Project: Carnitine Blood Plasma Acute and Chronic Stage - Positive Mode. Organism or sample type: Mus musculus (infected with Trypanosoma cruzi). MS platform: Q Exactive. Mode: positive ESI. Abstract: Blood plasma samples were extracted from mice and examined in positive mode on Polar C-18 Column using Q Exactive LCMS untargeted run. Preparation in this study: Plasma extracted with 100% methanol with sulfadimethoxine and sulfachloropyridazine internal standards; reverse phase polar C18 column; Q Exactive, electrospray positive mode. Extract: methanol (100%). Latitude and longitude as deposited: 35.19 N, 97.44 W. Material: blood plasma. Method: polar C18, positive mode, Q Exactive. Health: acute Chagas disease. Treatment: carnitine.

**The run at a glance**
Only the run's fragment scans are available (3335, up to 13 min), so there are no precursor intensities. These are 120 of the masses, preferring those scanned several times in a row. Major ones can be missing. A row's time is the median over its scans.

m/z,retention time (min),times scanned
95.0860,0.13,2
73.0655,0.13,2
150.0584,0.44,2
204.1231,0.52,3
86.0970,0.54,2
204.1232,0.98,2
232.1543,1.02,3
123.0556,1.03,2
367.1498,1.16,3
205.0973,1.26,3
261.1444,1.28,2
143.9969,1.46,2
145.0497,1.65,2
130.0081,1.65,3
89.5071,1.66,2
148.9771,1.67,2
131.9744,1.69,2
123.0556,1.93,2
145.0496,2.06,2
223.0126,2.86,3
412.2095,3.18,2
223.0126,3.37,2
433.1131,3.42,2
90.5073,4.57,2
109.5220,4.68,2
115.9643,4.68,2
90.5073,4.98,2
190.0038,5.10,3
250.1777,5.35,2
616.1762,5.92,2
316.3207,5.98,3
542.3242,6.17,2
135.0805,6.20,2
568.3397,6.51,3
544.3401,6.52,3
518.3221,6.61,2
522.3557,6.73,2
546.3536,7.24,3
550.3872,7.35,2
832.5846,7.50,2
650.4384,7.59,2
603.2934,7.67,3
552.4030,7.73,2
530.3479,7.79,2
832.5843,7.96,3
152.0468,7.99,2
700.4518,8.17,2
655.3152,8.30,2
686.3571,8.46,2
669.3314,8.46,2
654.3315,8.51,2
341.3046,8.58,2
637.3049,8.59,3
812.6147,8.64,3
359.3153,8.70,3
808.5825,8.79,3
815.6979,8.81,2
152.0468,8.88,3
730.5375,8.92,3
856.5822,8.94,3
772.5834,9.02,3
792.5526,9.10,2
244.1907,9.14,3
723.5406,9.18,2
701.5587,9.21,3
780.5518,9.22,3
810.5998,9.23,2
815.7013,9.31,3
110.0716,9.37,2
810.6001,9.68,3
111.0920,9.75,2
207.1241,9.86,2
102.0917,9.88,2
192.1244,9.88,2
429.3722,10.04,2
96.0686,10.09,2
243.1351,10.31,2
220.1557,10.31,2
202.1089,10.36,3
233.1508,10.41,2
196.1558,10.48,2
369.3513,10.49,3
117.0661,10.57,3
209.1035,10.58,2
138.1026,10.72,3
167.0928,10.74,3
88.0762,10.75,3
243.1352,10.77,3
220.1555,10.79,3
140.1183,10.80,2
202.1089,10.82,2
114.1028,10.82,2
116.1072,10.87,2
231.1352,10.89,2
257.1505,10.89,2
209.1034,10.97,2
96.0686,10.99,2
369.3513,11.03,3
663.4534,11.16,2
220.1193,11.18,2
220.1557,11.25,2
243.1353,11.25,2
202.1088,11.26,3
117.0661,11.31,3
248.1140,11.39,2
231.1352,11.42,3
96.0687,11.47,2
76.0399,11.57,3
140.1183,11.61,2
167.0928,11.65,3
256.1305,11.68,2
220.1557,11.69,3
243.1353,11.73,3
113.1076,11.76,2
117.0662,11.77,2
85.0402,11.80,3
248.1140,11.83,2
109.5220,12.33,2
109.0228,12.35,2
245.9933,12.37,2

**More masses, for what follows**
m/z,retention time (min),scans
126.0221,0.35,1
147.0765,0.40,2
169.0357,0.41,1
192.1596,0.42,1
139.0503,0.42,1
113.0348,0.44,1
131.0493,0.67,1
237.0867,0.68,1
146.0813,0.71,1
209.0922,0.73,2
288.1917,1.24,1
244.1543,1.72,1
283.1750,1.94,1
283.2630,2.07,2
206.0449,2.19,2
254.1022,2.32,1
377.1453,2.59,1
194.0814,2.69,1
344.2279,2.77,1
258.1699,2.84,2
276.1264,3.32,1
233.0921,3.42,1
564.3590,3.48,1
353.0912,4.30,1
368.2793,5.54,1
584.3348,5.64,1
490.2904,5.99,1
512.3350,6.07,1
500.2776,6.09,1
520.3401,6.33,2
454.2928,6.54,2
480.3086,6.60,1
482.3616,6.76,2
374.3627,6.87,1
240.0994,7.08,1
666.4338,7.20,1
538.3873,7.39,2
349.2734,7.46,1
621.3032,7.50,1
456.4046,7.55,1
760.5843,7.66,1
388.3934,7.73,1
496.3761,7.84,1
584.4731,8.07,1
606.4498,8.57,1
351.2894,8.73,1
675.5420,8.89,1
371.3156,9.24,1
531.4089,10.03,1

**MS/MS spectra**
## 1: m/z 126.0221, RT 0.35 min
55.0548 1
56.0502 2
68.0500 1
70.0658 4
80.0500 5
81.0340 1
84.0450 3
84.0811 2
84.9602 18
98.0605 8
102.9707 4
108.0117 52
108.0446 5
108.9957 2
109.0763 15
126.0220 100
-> Taurine, NCCS(=O)(=O)O; C2H7NO3S, [M+H]+. No standard was run. Confidence 0.97. Class: Organic sulfonic acids and derivatives.
Candidates for C2H7NO3S [M+H]+, with the chance of each:
- Taurine, NCCS(=O)(=O)O 0.97
- other 0.03
Peaks:
- 108.0117 = C2H6NO2S+
- 108.9957 = C2H5O3S+
- 126.0220 = precursor

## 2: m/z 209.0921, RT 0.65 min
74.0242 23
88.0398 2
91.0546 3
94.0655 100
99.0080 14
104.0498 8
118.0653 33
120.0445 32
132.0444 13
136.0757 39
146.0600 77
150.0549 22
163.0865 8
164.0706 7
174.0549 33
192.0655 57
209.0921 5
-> Neutral formula C10H12N2O3 ([M+H]+); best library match Kynurenine, SMILES Nc1ccccc1C(=O)CC(N)C(=O)O.
Peaks:
- 74.0242 = C2H4NO2+
- 88.0398 = C3H6NO2+
- 94.0655 = C6H8N+ from *c1ccccc1N
- 99.0080 = C4H3O3+
- 104.0498 = C7H6N+
- 118.0653 = C8H8N+
- 120.0445 = C7H6NO+ from *C(=O)c1ccccc1N
- 132.0444 = C8H6NO+
- 136.0757 = C8H10NO+ from *CC(=O)c1ccccc1N
- 146.0600 = C9H8NO+
- 150.0549 = C8H8NO2+
- 163.0865 = C9H11N2O+
- 164.0706 = C9H10NO2+
- 174.0549 = C10H8NO2+
- 192.0655 = C10H10NO3+
- 209.0921 = precursor

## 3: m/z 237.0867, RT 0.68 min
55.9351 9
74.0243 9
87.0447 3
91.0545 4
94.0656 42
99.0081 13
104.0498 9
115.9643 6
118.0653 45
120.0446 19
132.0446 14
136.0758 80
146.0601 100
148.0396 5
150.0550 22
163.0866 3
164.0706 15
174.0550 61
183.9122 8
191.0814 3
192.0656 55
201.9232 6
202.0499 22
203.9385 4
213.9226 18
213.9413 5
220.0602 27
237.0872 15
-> [M+H]+, C11H12N2O4, NC(CC(=O)c1ccccc1NC=O)C(=O)O, Formylkynurenine [level 2].
Peaks:
- 74.0243 = C2H4NO2+
- 91.0545 = C7H7+
- 94.0656 = C6H8N+
- 99.0081 = C4H3O3+
- 104.0498 = C7H6N+
- 118.0653 = C8H8N+
- 120.0446 = C7H6NO+ from *c1ccccc1NC=O
- 132.0446 = C8H6NO+
- 136.0758 = C8H10NO+
- 146.0601 = C9H8NO+
- 148.0396 = C8H6NO2+ from *C(=O)c1ccccc1NC=O
- 150.0550 = C8H8NO2+ from *C(=O)c1ccccc1NC=O
- 163.0866 = C9H11N2O+
- 164.0706 = C9H10NO2+ from *CC(=O)c1ccccc1NC=O
- 174.0550 = C10H8NO2+
- 191.0814 = C10H11N2O2+
- 192.0656 = C10H10NO3+
- 202.0499 = C11H8NO3+
- 220.0602 = C11H10NO4+
- 237.0872 = precursor

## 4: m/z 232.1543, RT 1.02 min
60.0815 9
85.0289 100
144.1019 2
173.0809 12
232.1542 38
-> Lipid CAR 4:0 (C11H22NO4, [M]+), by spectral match. The spectrum gives chain length, not branching or attachment site.
Peaks:
- 60.0815 = C3H10N+
- 85.0289 = C4H5O2+
- 144.1019 = C7H14NO2+
- 173.0809 = C8H13O4+
- 232.1542 = precursor

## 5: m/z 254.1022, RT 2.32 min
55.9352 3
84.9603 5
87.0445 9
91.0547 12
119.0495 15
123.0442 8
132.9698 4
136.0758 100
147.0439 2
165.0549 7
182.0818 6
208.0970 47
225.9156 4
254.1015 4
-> [M+H]+ of C12H15NO5; best candidate, uncertain: N-Lactoyl-tyrosine (N-Lac-Tyr), CC(O)C(=O)NC(Cc1ccc(O)cc1)C(=O)O. Confidence 0.64.
Candidates for C12H15NO5 [M+H]+, with the chance of each:
- N-Lactoyl-tyrosine (N-Lac-Tyr), CC(O)C(=O)NC(Cc1ccc(O)cc1)C(=O)O 0.64
- other 0.36
Peaks:
- 87.0445 = C4H7O2+
- 91.0547 = C7H7+
- 119.0495 = C8H7O+
- 123.0442 = C7H7O2+
- 136.0758 = C8H10NO+
- 165.0549 = C9H9O3+
- 182.0818 = C9H12NO3+
- 208.0970 = C11H14NO3+
- 254.1015 = precursor

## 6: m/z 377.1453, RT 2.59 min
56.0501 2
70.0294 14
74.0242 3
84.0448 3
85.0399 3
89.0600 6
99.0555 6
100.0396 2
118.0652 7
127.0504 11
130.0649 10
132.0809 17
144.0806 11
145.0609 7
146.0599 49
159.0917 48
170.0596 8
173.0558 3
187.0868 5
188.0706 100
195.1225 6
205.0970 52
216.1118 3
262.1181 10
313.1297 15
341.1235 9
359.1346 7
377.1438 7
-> [M+H]+ of C17H20N4O6; probably NC(CC(=O)O)C(=O)NCC(=O)NC(Cc1c[nH]c2ccccc12)C(=O)O or a near isomer. Confidence 0.74.
Peaks:
- 70.0294 = C3H4NO+
- 89.0600 = C4H9O2+
- 99.0555 = C4H7N2O+
- 118.0652 = C8H8N+
- 127.0504 = C5H7N2O2+
- 130.0649 = C9H8N+
- 132.0809 = C9H10N+
- 144.0806 = C10H10N+
- 145.0609 = C5H9N2O3+
- 146.0599 = C9H8NO+
- 159.0917 = C10H11N2+
- 170.0596 = C11H8NO+
- 187.0868 = C11H11N2O+
- 188.0706 = C11H10NO2+
- 205.0970 = C11H13N2O2+
- 313.1297 = C16H17N4O3+
- 359.1346 = C17H19N4O5+
- 377.1438 = precursor

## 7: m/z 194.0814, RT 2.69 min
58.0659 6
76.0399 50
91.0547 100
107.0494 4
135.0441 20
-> Phenylacetylglycine, O=C(O)CNC(=O)Cc1ccccc1; C10H11NO3, [M+H]+. No standard was run. Confidence 0.93. Class: Carboxylic acids and derivatives.
Candidates for C10H11NO3 [M+H]+, with the chance of each:
- Phenylacetylglycine, O=C(O)CNC(=O)Cc1ccccc1 0.93
- other 0.07
Peaks:
- 58.0659 = C3H8N+
- 76.0399 = C2H6NO2+
- 91.0547 = C7H7+ benzyl/tropylium
- 135.0441 = C8H7O2+

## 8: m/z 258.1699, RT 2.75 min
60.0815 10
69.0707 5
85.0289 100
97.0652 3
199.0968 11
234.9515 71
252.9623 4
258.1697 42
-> Level 3: CAR 6:1 | C13H23NO4 | [M+H]+.
Peaks:
- 60.0815 = C3H10N+
- 69.0707 = C5H9+
- 85.0289 = C4H5O2+
- 199.0968 = C10H15O4+
- 258.1697 = precursor

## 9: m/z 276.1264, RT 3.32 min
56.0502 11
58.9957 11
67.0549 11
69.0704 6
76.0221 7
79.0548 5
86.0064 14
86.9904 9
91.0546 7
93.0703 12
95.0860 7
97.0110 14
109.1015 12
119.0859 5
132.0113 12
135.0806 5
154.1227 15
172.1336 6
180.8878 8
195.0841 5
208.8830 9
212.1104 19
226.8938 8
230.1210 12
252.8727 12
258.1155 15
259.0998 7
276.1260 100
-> [M+H]+ of C12H21NO4S; best candidate, uncertain: 2-(7-carboxyheptyl)-1,3-thiazolidine-4-carboxylic acid, O=C(O)CCCCCCCC1NC(C(=O)O)CS1. Confidence 0.66.
Candidates for C12H21NO4S [M+H]+, with the chance of each:
- 2-(7-carboxyheptyl)-1,3-thiazolidine-4-carboxylic acid, O=C(O)CCCCCCCC1NC(C(=O)O)CS1 0.66
- other 0.34
Peaks:
- 56.0502 = C3H6N+
- 58.9957 = C2H3S+
- 67.0549 = C5H7+
- 69.0704 = C5H9+
- 76.0221 = C2H6NS+
- 79.0548 = C6H7+
- 86.0064 = C3H4NS+
- 86.9904 = C3H3OS+
- 91.0546 = C7H7+
- 93.0703 = C7H9+
- 95.0860 = C7H11+
- 97.0110 = C5H5S+
- 109.1015 = C8H13+
- 119.0859 = C9H11+
- 132.0113 = C4H6NO2S+
- 135.0806 = C9H11O+
- 154.1227 = C9H16NO+
- 172.1336 = C9H18NO2+
- 195.0841 = C11H15OS+
- 212.1104 = C11H18NOS+
- 230.1210 = C11H20NO2S+
- 258.1155 = C12H20NO3S+
- 259.0998 = C12H19O4S+
- 276.1260 = precursor

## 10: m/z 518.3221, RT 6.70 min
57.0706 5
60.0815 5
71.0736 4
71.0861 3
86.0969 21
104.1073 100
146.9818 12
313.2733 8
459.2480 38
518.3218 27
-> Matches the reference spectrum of LPC 16:0: C24H50NO7P, ion [M+Na]+.
Peaks:
- 57.0706 = C4H9+
- 60.0815 = C3H10N+
- 71.0861 = C5H11+
- 86.0969 = C5H12N+
- 104.1073 = C5H14NO+
- 146.9818 = C2H5NaO4P+
- 313.2733 = C19H37O3+
- 459.2480 = C21H41NaO7P+
- 518.3218 = precursor

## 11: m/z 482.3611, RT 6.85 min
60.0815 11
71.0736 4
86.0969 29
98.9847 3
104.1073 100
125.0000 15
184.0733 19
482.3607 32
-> C24H52NO6P, seen as [M+H]+: LPC O-16:0. The spectrum gives chain length, not branching or attachment site.
Peaks:
- 60.0815 = C3H10N+
- 86.0969 = C5H12N+
- 104.1073 = C5H14NO+
- 125.0000 = C2H6O4P+
- 184.0733 = C5H15NO4P+
- 482.3607 = precursor

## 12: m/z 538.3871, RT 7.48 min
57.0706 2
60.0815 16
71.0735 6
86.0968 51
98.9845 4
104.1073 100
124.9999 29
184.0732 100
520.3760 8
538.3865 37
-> Level 3: LPC 19:0 | C27H56NO7P | [M+H]+. The spectrum gives chain length, not branching or attachment site.
Peaks:
- 60.0815 = C3H10N+
- 86.0968 = C5H12N+
- 104.1073 = C5H14NO+
- 124.9999 = C2H6O4P+
- 184.0732 = C5H15NO4P+
- 520.3760 = C27H55NO6P+
- 538.3865 = precursor

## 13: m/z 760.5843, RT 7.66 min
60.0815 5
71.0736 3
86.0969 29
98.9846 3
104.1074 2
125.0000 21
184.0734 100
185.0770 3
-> [M+H]+ of PC 34:1, C42H82NO8P (rule-based lipid annotation).
Peaks:
- 60.0815 = C3H10N+
- 86.0969 = C5H12N+
- 125.0000 = C2H6O4P+
- 184.0734 = C5H15NO4P+

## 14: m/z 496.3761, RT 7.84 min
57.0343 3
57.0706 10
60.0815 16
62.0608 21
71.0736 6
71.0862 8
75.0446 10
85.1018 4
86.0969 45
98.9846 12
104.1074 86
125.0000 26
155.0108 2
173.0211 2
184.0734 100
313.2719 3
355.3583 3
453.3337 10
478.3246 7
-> Tentatively the lipid LPC O-17:0 (C25H54NO6P, [M+H]+). Confidence 0.59.
Peaks:
- 57.0706 = C4H9+
- 60.0815 = C3H10N+
- 62.0608 = C2H8NO+
- 71.0862 = C5H11+
- 75.0446 = C3H7O2+
- 86.0969 = C5H12N+
- 98.9846 = H4O4P+
- 104.1074 = C5H14NO+
- 125.0000 = C2H6O4P+
- 184.0734 = C5H15NO4P+
- 453.3337 = C23H50O6P+

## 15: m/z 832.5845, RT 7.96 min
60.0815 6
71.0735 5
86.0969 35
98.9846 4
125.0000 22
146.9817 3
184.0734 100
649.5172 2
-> Lipid PC 40:7 (C48H82NO8P, [M+H]+); chains and positions are not fixed. Confidence 0.93.
Peaks:
- 60.0815 = C3H10N+
- 86.0969 = C5H12N+
- 98.9846 = H4O4P+
- 125.0000 = C2H6O4P+
- 184.0734 = C5H15NO4P+

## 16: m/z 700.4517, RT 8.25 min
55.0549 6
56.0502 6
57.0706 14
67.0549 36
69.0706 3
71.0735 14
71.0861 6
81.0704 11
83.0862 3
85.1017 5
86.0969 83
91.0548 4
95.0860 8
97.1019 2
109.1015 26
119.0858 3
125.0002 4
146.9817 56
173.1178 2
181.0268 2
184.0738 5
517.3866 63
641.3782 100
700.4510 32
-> Likely the lipid PC 27:1;O (C35H68NO9P, [M+Na]+). Confidence 0.74.
Peaks:
- 55.0549 = C4H7+
- 56.0502 = C3H6N+
- 57.0706 = C4H9+
- 67.0549 = C5H7+
- 71.0861 = C5H11+
- 81.0704 = C6H9+
- 85.1017 = C6H13+
- 86.0969 = C5H12N+
- 91.0548 = C7H7+
- 95.0860 = C7H11+
- 109.1015 = C8H13+
- 146.9817 = C2H5NaO4P+
- 517.3866 = C30H54NaO5+
- 641.3782 = C32H59NaO9P+
- 700.4510 = precursor

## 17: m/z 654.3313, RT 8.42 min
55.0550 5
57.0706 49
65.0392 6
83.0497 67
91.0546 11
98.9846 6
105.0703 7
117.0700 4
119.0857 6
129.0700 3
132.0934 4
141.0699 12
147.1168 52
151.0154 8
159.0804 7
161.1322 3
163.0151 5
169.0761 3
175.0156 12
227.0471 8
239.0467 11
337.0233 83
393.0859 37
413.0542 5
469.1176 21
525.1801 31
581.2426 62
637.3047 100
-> [M+NH4]+ of C33H50O8P2; best candidate, uncertain: CC(C)(C)c1ccc(OP2(=O)OCC3(CO2)COP(=O)(Oc2ccc(C(C)(C)C)cc2C(C)(C)C)OC3)c(C(C)(C)C)c1. Confidence 0.51.
Candidates for C33H50O8P2 [M+NH4]+, with the chance of each:
- CC(C)(C)c1ccc(OP2(=O)OCC3(CO2)COP(=O)(Oc2ccc(C(C)(C)C)cc2C(C)(C)C)OC3)c(C(C)(C)C)c1 0.51
- other 0.49
Peaks:
- 55.0550 = C4H7+
- 57.0706 = C4H9+
- 65.0392 = C5H5+
- 83.0497 = C5H7O+
- 91.0546 = C7H7+
- 98.9846 = H4O4P+
- 105.0703 = C8H9+
- 119.0857 = C9H11+
- 141.0699 = C11H9+
- 147.1168 = C11H15+
- 151.0154 = C4H8O4P+
- 159.0804 = C11H11O+
- 163.0151 = C5H8O4P+
- 175.0156 = C6H8O4P+
- 227.0471 = C10H12O4P+
- 239.0467 = C11H12O4P+
- 393.0859 = C15H23O8P2+
- 469.1176 = C21H27O8P2+
- 525.1801 = C25H35O8P2+
- 581.2426 = C29H43O8P2+
- 637.3047 = C33H51O8P2+

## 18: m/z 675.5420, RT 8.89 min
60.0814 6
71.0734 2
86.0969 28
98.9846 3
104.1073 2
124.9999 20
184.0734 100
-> [M+H]+ of SM 32:1;O2, C37H75N2O6P (rule-based lipid annotation). Only the total of carbons and double bonds is known.
Peaks:
- 60.0814 = C3H10N+
- 86.0969 = C5H12N+
- 124.9999 = C2H6O4P+
- 184.0734 = C5H15NO4P+

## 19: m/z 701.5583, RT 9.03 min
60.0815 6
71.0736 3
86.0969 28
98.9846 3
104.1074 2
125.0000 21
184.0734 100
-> SM 34:2;O2, C39H77N2O6P, [M+H]+; sphingomyelin by its class-specific fragments. Only the total of carbons and double bonds is known.
Peaks:
- 60.0815 = C3H10N+
- 86.0969 = C5H12N+
- 125.0000 = C2H6O4P+
- 184.0734 = C5H15NO4P+

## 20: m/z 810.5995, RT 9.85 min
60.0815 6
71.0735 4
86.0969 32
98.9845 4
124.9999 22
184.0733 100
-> Fragments are those of a phosphatidylcholine. Mass fits PC 38:4, C46H84NO8P, as [M+H]+. Sum composition; the individual chains are not resolved.
Peaks:
- 60.0815 = C3H10N+
- 86.0969 = C5H12N+
- 124.9999 = C2H6O4P+
- 184.0733 = C5H15NO4P+

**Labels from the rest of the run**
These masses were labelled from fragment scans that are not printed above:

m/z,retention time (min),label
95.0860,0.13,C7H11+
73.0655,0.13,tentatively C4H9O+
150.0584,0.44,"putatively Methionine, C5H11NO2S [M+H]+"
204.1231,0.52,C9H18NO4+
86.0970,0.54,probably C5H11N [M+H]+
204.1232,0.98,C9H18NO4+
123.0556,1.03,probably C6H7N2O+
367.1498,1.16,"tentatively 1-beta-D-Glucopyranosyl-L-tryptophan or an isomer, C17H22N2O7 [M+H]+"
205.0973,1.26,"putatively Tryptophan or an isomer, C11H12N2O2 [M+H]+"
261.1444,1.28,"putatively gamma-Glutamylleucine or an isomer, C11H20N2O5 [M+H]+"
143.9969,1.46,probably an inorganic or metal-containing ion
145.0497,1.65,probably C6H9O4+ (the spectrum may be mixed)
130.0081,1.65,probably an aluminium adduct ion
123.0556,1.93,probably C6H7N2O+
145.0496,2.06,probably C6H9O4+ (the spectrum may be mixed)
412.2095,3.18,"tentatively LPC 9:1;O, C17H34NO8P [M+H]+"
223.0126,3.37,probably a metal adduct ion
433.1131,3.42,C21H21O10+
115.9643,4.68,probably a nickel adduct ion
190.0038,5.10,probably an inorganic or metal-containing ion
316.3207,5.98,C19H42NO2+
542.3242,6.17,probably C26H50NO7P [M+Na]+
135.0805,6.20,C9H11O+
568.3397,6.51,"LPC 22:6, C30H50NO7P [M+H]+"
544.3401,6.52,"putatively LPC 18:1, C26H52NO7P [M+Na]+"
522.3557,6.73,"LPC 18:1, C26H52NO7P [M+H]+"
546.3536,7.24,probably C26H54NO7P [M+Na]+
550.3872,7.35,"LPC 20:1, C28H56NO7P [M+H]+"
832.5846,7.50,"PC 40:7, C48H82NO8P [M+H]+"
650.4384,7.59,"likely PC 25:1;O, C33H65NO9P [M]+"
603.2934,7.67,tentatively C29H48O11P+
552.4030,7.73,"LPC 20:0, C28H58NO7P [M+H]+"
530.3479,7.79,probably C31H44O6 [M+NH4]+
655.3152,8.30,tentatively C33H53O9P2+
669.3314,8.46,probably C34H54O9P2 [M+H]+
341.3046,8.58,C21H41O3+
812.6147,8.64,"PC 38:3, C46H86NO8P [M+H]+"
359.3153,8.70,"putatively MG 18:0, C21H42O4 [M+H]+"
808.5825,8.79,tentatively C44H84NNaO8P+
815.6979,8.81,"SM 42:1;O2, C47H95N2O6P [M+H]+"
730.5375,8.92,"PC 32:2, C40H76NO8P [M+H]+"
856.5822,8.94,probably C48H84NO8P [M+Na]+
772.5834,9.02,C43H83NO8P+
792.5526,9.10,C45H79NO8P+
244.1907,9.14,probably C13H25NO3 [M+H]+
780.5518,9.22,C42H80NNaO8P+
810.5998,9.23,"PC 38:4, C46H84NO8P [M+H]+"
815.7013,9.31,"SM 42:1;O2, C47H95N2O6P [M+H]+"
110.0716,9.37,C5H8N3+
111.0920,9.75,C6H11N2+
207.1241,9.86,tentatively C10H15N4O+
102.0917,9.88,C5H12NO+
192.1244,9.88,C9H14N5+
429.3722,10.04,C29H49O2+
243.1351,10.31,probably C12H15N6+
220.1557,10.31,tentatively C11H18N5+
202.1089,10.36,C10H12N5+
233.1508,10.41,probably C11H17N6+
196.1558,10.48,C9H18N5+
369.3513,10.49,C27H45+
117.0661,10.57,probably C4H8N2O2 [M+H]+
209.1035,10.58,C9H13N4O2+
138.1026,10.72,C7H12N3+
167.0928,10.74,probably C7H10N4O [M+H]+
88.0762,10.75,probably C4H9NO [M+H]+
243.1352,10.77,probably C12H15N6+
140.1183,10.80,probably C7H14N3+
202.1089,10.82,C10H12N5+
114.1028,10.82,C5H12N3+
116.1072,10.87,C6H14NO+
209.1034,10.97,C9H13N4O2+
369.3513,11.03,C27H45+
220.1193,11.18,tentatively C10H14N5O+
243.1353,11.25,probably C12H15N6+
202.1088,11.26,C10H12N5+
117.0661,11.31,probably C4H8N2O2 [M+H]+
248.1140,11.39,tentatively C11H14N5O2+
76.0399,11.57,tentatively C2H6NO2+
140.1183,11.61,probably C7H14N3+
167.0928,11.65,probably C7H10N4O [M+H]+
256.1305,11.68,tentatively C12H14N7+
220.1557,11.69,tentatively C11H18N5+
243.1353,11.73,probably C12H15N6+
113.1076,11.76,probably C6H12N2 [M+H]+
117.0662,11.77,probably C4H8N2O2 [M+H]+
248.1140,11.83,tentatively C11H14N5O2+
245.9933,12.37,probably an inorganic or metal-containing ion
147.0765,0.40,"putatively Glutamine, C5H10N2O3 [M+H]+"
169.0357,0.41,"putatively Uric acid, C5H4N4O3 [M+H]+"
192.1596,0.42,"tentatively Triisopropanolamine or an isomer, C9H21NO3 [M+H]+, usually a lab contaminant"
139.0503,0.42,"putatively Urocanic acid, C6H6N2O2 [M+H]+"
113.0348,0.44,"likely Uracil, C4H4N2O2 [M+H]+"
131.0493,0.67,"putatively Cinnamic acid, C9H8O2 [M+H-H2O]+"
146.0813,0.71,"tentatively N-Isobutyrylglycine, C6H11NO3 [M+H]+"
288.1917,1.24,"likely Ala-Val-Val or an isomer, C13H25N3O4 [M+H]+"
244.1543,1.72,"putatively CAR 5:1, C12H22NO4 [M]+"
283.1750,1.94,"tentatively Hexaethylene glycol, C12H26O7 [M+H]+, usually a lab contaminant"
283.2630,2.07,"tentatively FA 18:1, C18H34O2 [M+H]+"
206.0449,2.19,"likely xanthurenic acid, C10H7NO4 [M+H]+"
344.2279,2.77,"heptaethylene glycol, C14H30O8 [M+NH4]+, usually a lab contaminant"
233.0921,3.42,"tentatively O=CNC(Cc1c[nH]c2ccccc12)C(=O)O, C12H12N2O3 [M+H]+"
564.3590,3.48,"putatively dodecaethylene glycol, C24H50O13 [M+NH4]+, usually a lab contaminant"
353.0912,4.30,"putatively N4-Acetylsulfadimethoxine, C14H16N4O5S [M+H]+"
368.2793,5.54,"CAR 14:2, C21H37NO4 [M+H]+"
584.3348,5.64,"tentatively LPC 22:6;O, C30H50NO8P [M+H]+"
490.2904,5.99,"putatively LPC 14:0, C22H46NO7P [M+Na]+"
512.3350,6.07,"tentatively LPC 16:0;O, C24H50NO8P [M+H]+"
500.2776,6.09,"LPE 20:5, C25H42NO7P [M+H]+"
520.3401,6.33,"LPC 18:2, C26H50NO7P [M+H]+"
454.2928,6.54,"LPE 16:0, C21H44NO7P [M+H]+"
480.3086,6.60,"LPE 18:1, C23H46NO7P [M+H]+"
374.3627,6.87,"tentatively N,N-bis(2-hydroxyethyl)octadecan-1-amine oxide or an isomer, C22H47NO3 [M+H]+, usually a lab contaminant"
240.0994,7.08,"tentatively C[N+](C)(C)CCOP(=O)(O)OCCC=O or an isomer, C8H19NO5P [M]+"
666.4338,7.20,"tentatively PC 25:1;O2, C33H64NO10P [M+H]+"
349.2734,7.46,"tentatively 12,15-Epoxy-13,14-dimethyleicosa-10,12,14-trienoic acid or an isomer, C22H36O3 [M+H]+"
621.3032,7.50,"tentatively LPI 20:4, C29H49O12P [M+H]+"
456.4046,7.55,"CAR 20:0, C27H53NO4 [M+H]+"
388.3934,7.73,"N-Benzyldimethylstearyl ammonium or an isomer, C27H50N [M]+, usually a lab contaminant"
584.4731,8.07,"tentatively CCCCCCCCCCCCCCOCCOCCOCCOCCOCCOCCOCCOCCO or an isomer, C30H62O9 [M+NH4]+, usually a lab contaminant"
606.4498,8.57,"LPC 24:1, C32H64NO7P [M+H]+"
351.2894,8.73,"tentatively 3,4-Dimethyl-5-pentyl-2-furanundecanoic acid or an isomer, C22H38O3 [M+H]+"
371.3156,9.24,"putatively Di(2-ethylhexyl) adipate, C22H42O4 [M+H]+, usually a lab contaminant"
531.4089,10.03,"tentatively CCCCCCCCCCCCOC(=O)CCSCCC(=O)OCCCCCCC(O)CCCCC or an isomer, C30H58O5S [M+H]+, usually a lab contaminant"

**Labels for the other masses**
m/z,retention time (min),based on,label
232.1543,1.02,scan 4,"putatively CAR 4:0, C11H22NO4 [M]+"
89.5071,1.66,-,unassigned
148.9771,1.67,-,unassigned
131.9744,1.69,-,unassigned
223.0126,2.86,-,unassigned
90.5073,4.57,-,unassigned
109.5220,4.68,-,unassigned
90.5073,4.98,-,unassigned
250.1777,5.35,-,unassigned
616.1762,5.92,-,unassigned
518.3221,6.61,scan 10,"putatively LPC 16:0, C24H50NO7P [M+Na]+"
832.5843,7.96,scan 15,"PC 40:7, C48H82NO8P [M+H]+"
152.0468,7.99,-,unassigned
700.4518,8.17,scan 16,"likely PC 27:1;O, C35H68NO9P [M+Na]+"
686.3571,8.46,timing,probably [M+NH4]+ of the molecule that gives 669.3314 (C34H54O9P2)
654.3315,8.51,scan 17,"tentatively CC(C)(C)c1ccc(OP2(=O)OCC3(CO2)COP(=O)(Oc2ccc(C(C)(C)C)cc2C(C)(C)C)OC3)c(C(C)(C)C)c1, C33H50O8P2 [M+NH4]+, usually a lab contaminant"
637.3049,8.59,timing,"probably [M+H]+ of the molecule that gives 654.3315 (C33H50O8P2), usually a lab contaminant"
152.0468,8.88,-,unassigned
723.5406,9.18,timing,probably [M+Na]+ of the molecule that gives 701.5587 (SM 34:2;O2)
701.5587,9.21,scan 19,"SM 34:2;O2, C39H77N2O6P [M+H]+"
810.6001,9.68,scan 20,"PC 38:4, C46H84NO8P [M+H]+"
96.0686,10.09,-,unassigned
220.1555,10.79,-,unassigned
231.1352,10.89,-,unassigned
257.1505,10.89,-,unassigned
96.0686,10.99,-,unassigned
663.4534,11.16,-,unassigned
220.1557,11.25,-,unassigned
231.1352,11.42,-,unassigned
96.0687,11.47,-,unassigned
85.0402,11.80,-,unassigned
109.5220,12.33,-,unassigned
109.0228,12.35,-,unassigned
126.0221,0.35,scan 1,"Taurine, C2H7NO3S [M+H]+"
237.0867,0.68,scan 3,"putatively Formylkynurenine, C11H12N2O4 [M+H]+"
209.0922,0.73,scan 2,"putatively Kynurenine, C10H12N2O3 [M+H]+"
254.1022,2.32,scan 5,"tentatively N-Lactoyl-tyrosine (N-Lac-Tyr), C12H15NO5 [M+H]+"
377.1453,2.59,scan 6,"likely NC(CC(=O)O)C(=O)NCC(=O)NC(Cc1c[nH]c2ccccc12)C(=O)O or an isomer, C17H20N4O6 [M+H]+"
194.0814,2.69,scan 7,"Phenylacetylglycine, C10H11NO3 [M+H]+"
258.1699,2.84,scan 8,"CAR 6:1, C13H23NO4 [M+H]+"
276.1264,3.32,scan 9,"tentatively 2-(7-carboxyheptyl)-1,3-thiazolidine-4-carboxylic acid, C12H21NO4S [M+H]+"
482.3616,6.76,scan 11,"putatively LPC O-16:0, C24H52NO6P [M+H]+"
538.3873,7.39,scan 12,"LPC 19:0, C27H56NO7P [M+H]+"
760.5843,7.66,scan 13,"PC 34:1, C42H82NO8P [M+H]+"
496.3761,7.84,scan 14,"tentatively LPC O-17:0, C25H54NO6P [M+H]+"
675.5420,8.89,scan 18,"SM 32:1;O2, C37H75N2O6P [M+H]+"

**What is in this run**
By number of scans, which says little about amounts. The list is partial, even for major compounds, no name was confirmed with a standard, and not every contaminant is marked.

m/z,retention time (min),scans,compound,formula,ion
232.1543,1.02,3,putatively CAR 4:0,C11H22NO4,[M]+
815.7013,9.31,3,SM 42:1;O2,C47H95N2O6P,[M+H]+
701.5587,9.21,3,SM 34:2;O2,C39H77N2O6P,[M+H]+
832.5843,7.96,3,PC 40:7,C48H82NO8P,[M+H]+
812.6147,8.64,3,PC 38:3,C46H86NO8P,[M+H]+
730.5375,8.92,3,PC 32:2,C40H76NO8P,[M+H]+
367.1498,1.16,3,tentatively 1-beta-D-Glucopyranosyl-L-tryptophan or an isomer,C17H22N2O7,[M+H]+
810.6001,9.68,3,PC 38:4,C46H84NO8P,[M+H]+
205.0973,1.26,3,putatively Tryptophan or an isomer,C11H12N2O2,[M+H]+
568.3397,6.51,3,LPC 22:6,C30H50NO7P,[M+H]+
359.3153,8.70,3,putatively MG 18:0,C21H42O4,[M+H]+
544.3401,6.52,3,putatively LPC 18:1,C26H52NO7P,[M+Na]+
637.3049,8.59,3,"tentatively CC(C)(C)c1ccc(OP2(=O)OCC3(CO2)COP(=O)(Oc2ccc(C(C)(C)C)cc2C(C)(C)C)OC3)c(C(C)(C)C)c1, usually a lab contaminant",C33H50O8P2,probably [M+H]+
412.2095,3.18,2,tentatively LPC 9:1;O,C17H34NO8P,[M+H]+
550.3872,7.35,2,LPC 20:1,C28H56NO7P,[M+H]+
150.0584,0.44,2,putatively Methionine,C5H11NO2S,[M+H]+
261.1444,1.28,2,putatively gamma-Glutamylleucine or an isomer,C11H20N2O5,[M+H]+
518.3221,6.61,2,putatively LPC 16:0,C24H50NO7P,[M+Na]+
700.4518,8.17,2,likely PC 27:1;O,C35H68NO9P,[M+Na]+
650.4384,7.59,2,likely PC 25:1;O,C33H65NO9P,[M]+
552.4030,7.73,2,LPC 20:0,C28H58NO7P,[M+H]+
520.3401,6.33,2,LPC 18:2,C26H50NO7P,[M+H]+
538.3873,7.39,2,LPC 19:0,C27H56NO7P,[M+H]+
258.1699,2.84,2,CAR 6:1,C13H23NO4,[M+H]+
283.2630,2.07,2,tentatively FA 18:1,C18H34O2,[M+H]+
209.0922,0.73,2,putatively Kynurenine,C10H12N2O3,[M+H]+
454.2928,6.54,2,LPE 16:0,C21H44NO7P,[M+H]+
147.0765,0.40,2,putatively Glutamine,C5H10N2O3,[M+H]+
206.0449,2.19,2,likely xanthurenic acid,C10H7NO4,[M+H]+
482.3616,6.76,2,putatively LPC O-16:0,C24H52NO6P,[M+H]+
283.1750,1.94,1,"tentatively Hexaethylene glycol, usually a lab contaminant",C12H26O7,[M+H]+
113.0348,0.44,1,likely Uracil,C4H4N2O2,[M+H]+
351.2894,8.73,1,"tentatively 3,4-Dimethyl-5-pentyl-2-furanundecanoic acid or an isomer",C22H38O3,[M+H]+
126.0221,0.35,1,Taurine,C2H7NO3S,[M+H]+
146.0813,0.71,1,tentatively N-Isobutyrylglycine,C6H11NO3,[M+H]+
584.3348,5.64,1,tentatively LPC 22:6;O,C30H50NO8P,[M+H]+
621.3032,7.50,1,tentatively LPI 20:4,C29H49O12P,[M+H]+
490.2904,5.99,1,putatively LPC 14:0,C22H46NO7P,[M+Na]+
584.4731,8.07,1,"tentatively CCCCCCCCCCCCCCOCCOCCOCCOCCOCCOCCOCCOCCO or an isomer, usually a lab contaminant",C30H62O9,[M+NH4]+
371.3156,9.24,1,"putatively Di(2-ethylhexyl) adipate, usually a lab contaminant",C22H42O4,[M+H]+
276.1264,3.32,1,"tentatively 2-(7-carboxyheptyl)-1,3-thiazolidine-4-carboxylic acid",C12H21NO4S,[M+H]+
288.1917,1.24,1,likely Ala-Val-Val or an isomer,C13H25N3O4,[M+H]+
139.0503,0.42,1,putatively Urocanic acid,C6H6N2O2,[M+H]+
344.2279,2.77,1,"heptaethylene glycol, usually a lab contaminant",C14H30O8,[M+NH4]+
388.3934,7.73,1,"N-Benzyldimethylstearyl ammonium or an isomer, usually a lab contaminant",C27H50N,[M]+
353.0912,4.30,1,putatively N4-Acetylsulfadimethoxine,C14H16N4O5S,[M+H]+
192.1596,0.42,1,"tentatively Triisopropanolamine or an isomer, usually a lab contaminant",C9H21NO3,[M+H]+
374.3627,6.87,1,"tentatively N,N-bis(2-hydroxyethyl)octadecan-1-amine oxide or an isomer, usually a lab contaminant",C22H47NO3,[M+H]+
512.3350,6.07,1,tentatively LPC 16:0;O,C24H50NO8P,[M+H]+
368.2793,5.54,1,CAR 14:2,C21H37NO4,[M+H]+
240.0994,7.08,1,tentatively C[N+](C)(C)CCOP(=O)(O)OCCC=O or an isomer,C8H19NO5P,[M]+
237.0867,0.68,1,putatively Formylkynurenine,C11H12N2O4,[M+H]+
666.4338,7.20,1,tentatively PC 25:1;O2,C33H64NO10P,[M+H]+
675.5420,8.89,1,SM 32:1;O2,C37H75N2O6P,[M+H]+
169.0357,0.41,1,putatively Uric acid,C5H4N4O3,[M+H]+
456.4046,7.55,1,CAR 20:0,C27H53NO4,[M+H]+
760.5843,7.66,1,PC 34:1,C42H82NO8P,[M+H]+
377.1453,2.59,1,likely NC(CC(=O)O)C(=O)NCC(=O)NC(Cc1c[nH]c2ccccc12)C(=O)O or an isomer,C17H20N4O6,[M+H]+
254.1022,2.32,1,tentatively N-Lactoyl-tyrosine (N-Lac-Tyr),C12H15NO5,[M+H]+
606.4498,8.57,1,LPC 24:1,C32H64NO7P,[M+H]+
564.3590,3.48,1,"putatively dodecaethylene glycol, usually a lab contaminant",C24H50O13,[M+NH4]+
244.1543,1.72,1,putatively CAR 5:1,C12H22NO4,[M]+
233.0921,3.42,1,tentatively O=CNC(Cc1c[nH]c2ccccc12)C(=O)O,C12H12N2O3,[M+H]+
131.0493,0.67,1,putatively Cinnamic acid,C9H8O2,[M+H-H2O]+
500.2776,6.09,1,LPE 20:5,C25H42NO7P,[M+H]+
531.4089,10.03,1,"tentatively CCCCCCCCCCCCOC(=O)CCSCCC(=O)OCCCCCCC(O)CCCCC or an isomer, usually a lab contaminant",C30H58O5S,[M+H]+
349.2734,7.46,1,"tentatively 12,15-Epoxy-13,14-dimethyleicosa-10,12,14-trienoic acid or an isomer",C22H36O3,[M+H]+
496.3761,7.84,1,tentatively LPC O-17:0,C25H54NO6P,[M+H]+
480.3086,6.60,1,LPE 18:1,C23H46NO7P,[M+H]+
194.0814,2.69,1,Phenylacetylglycine,C10H11NO3,[M+H]+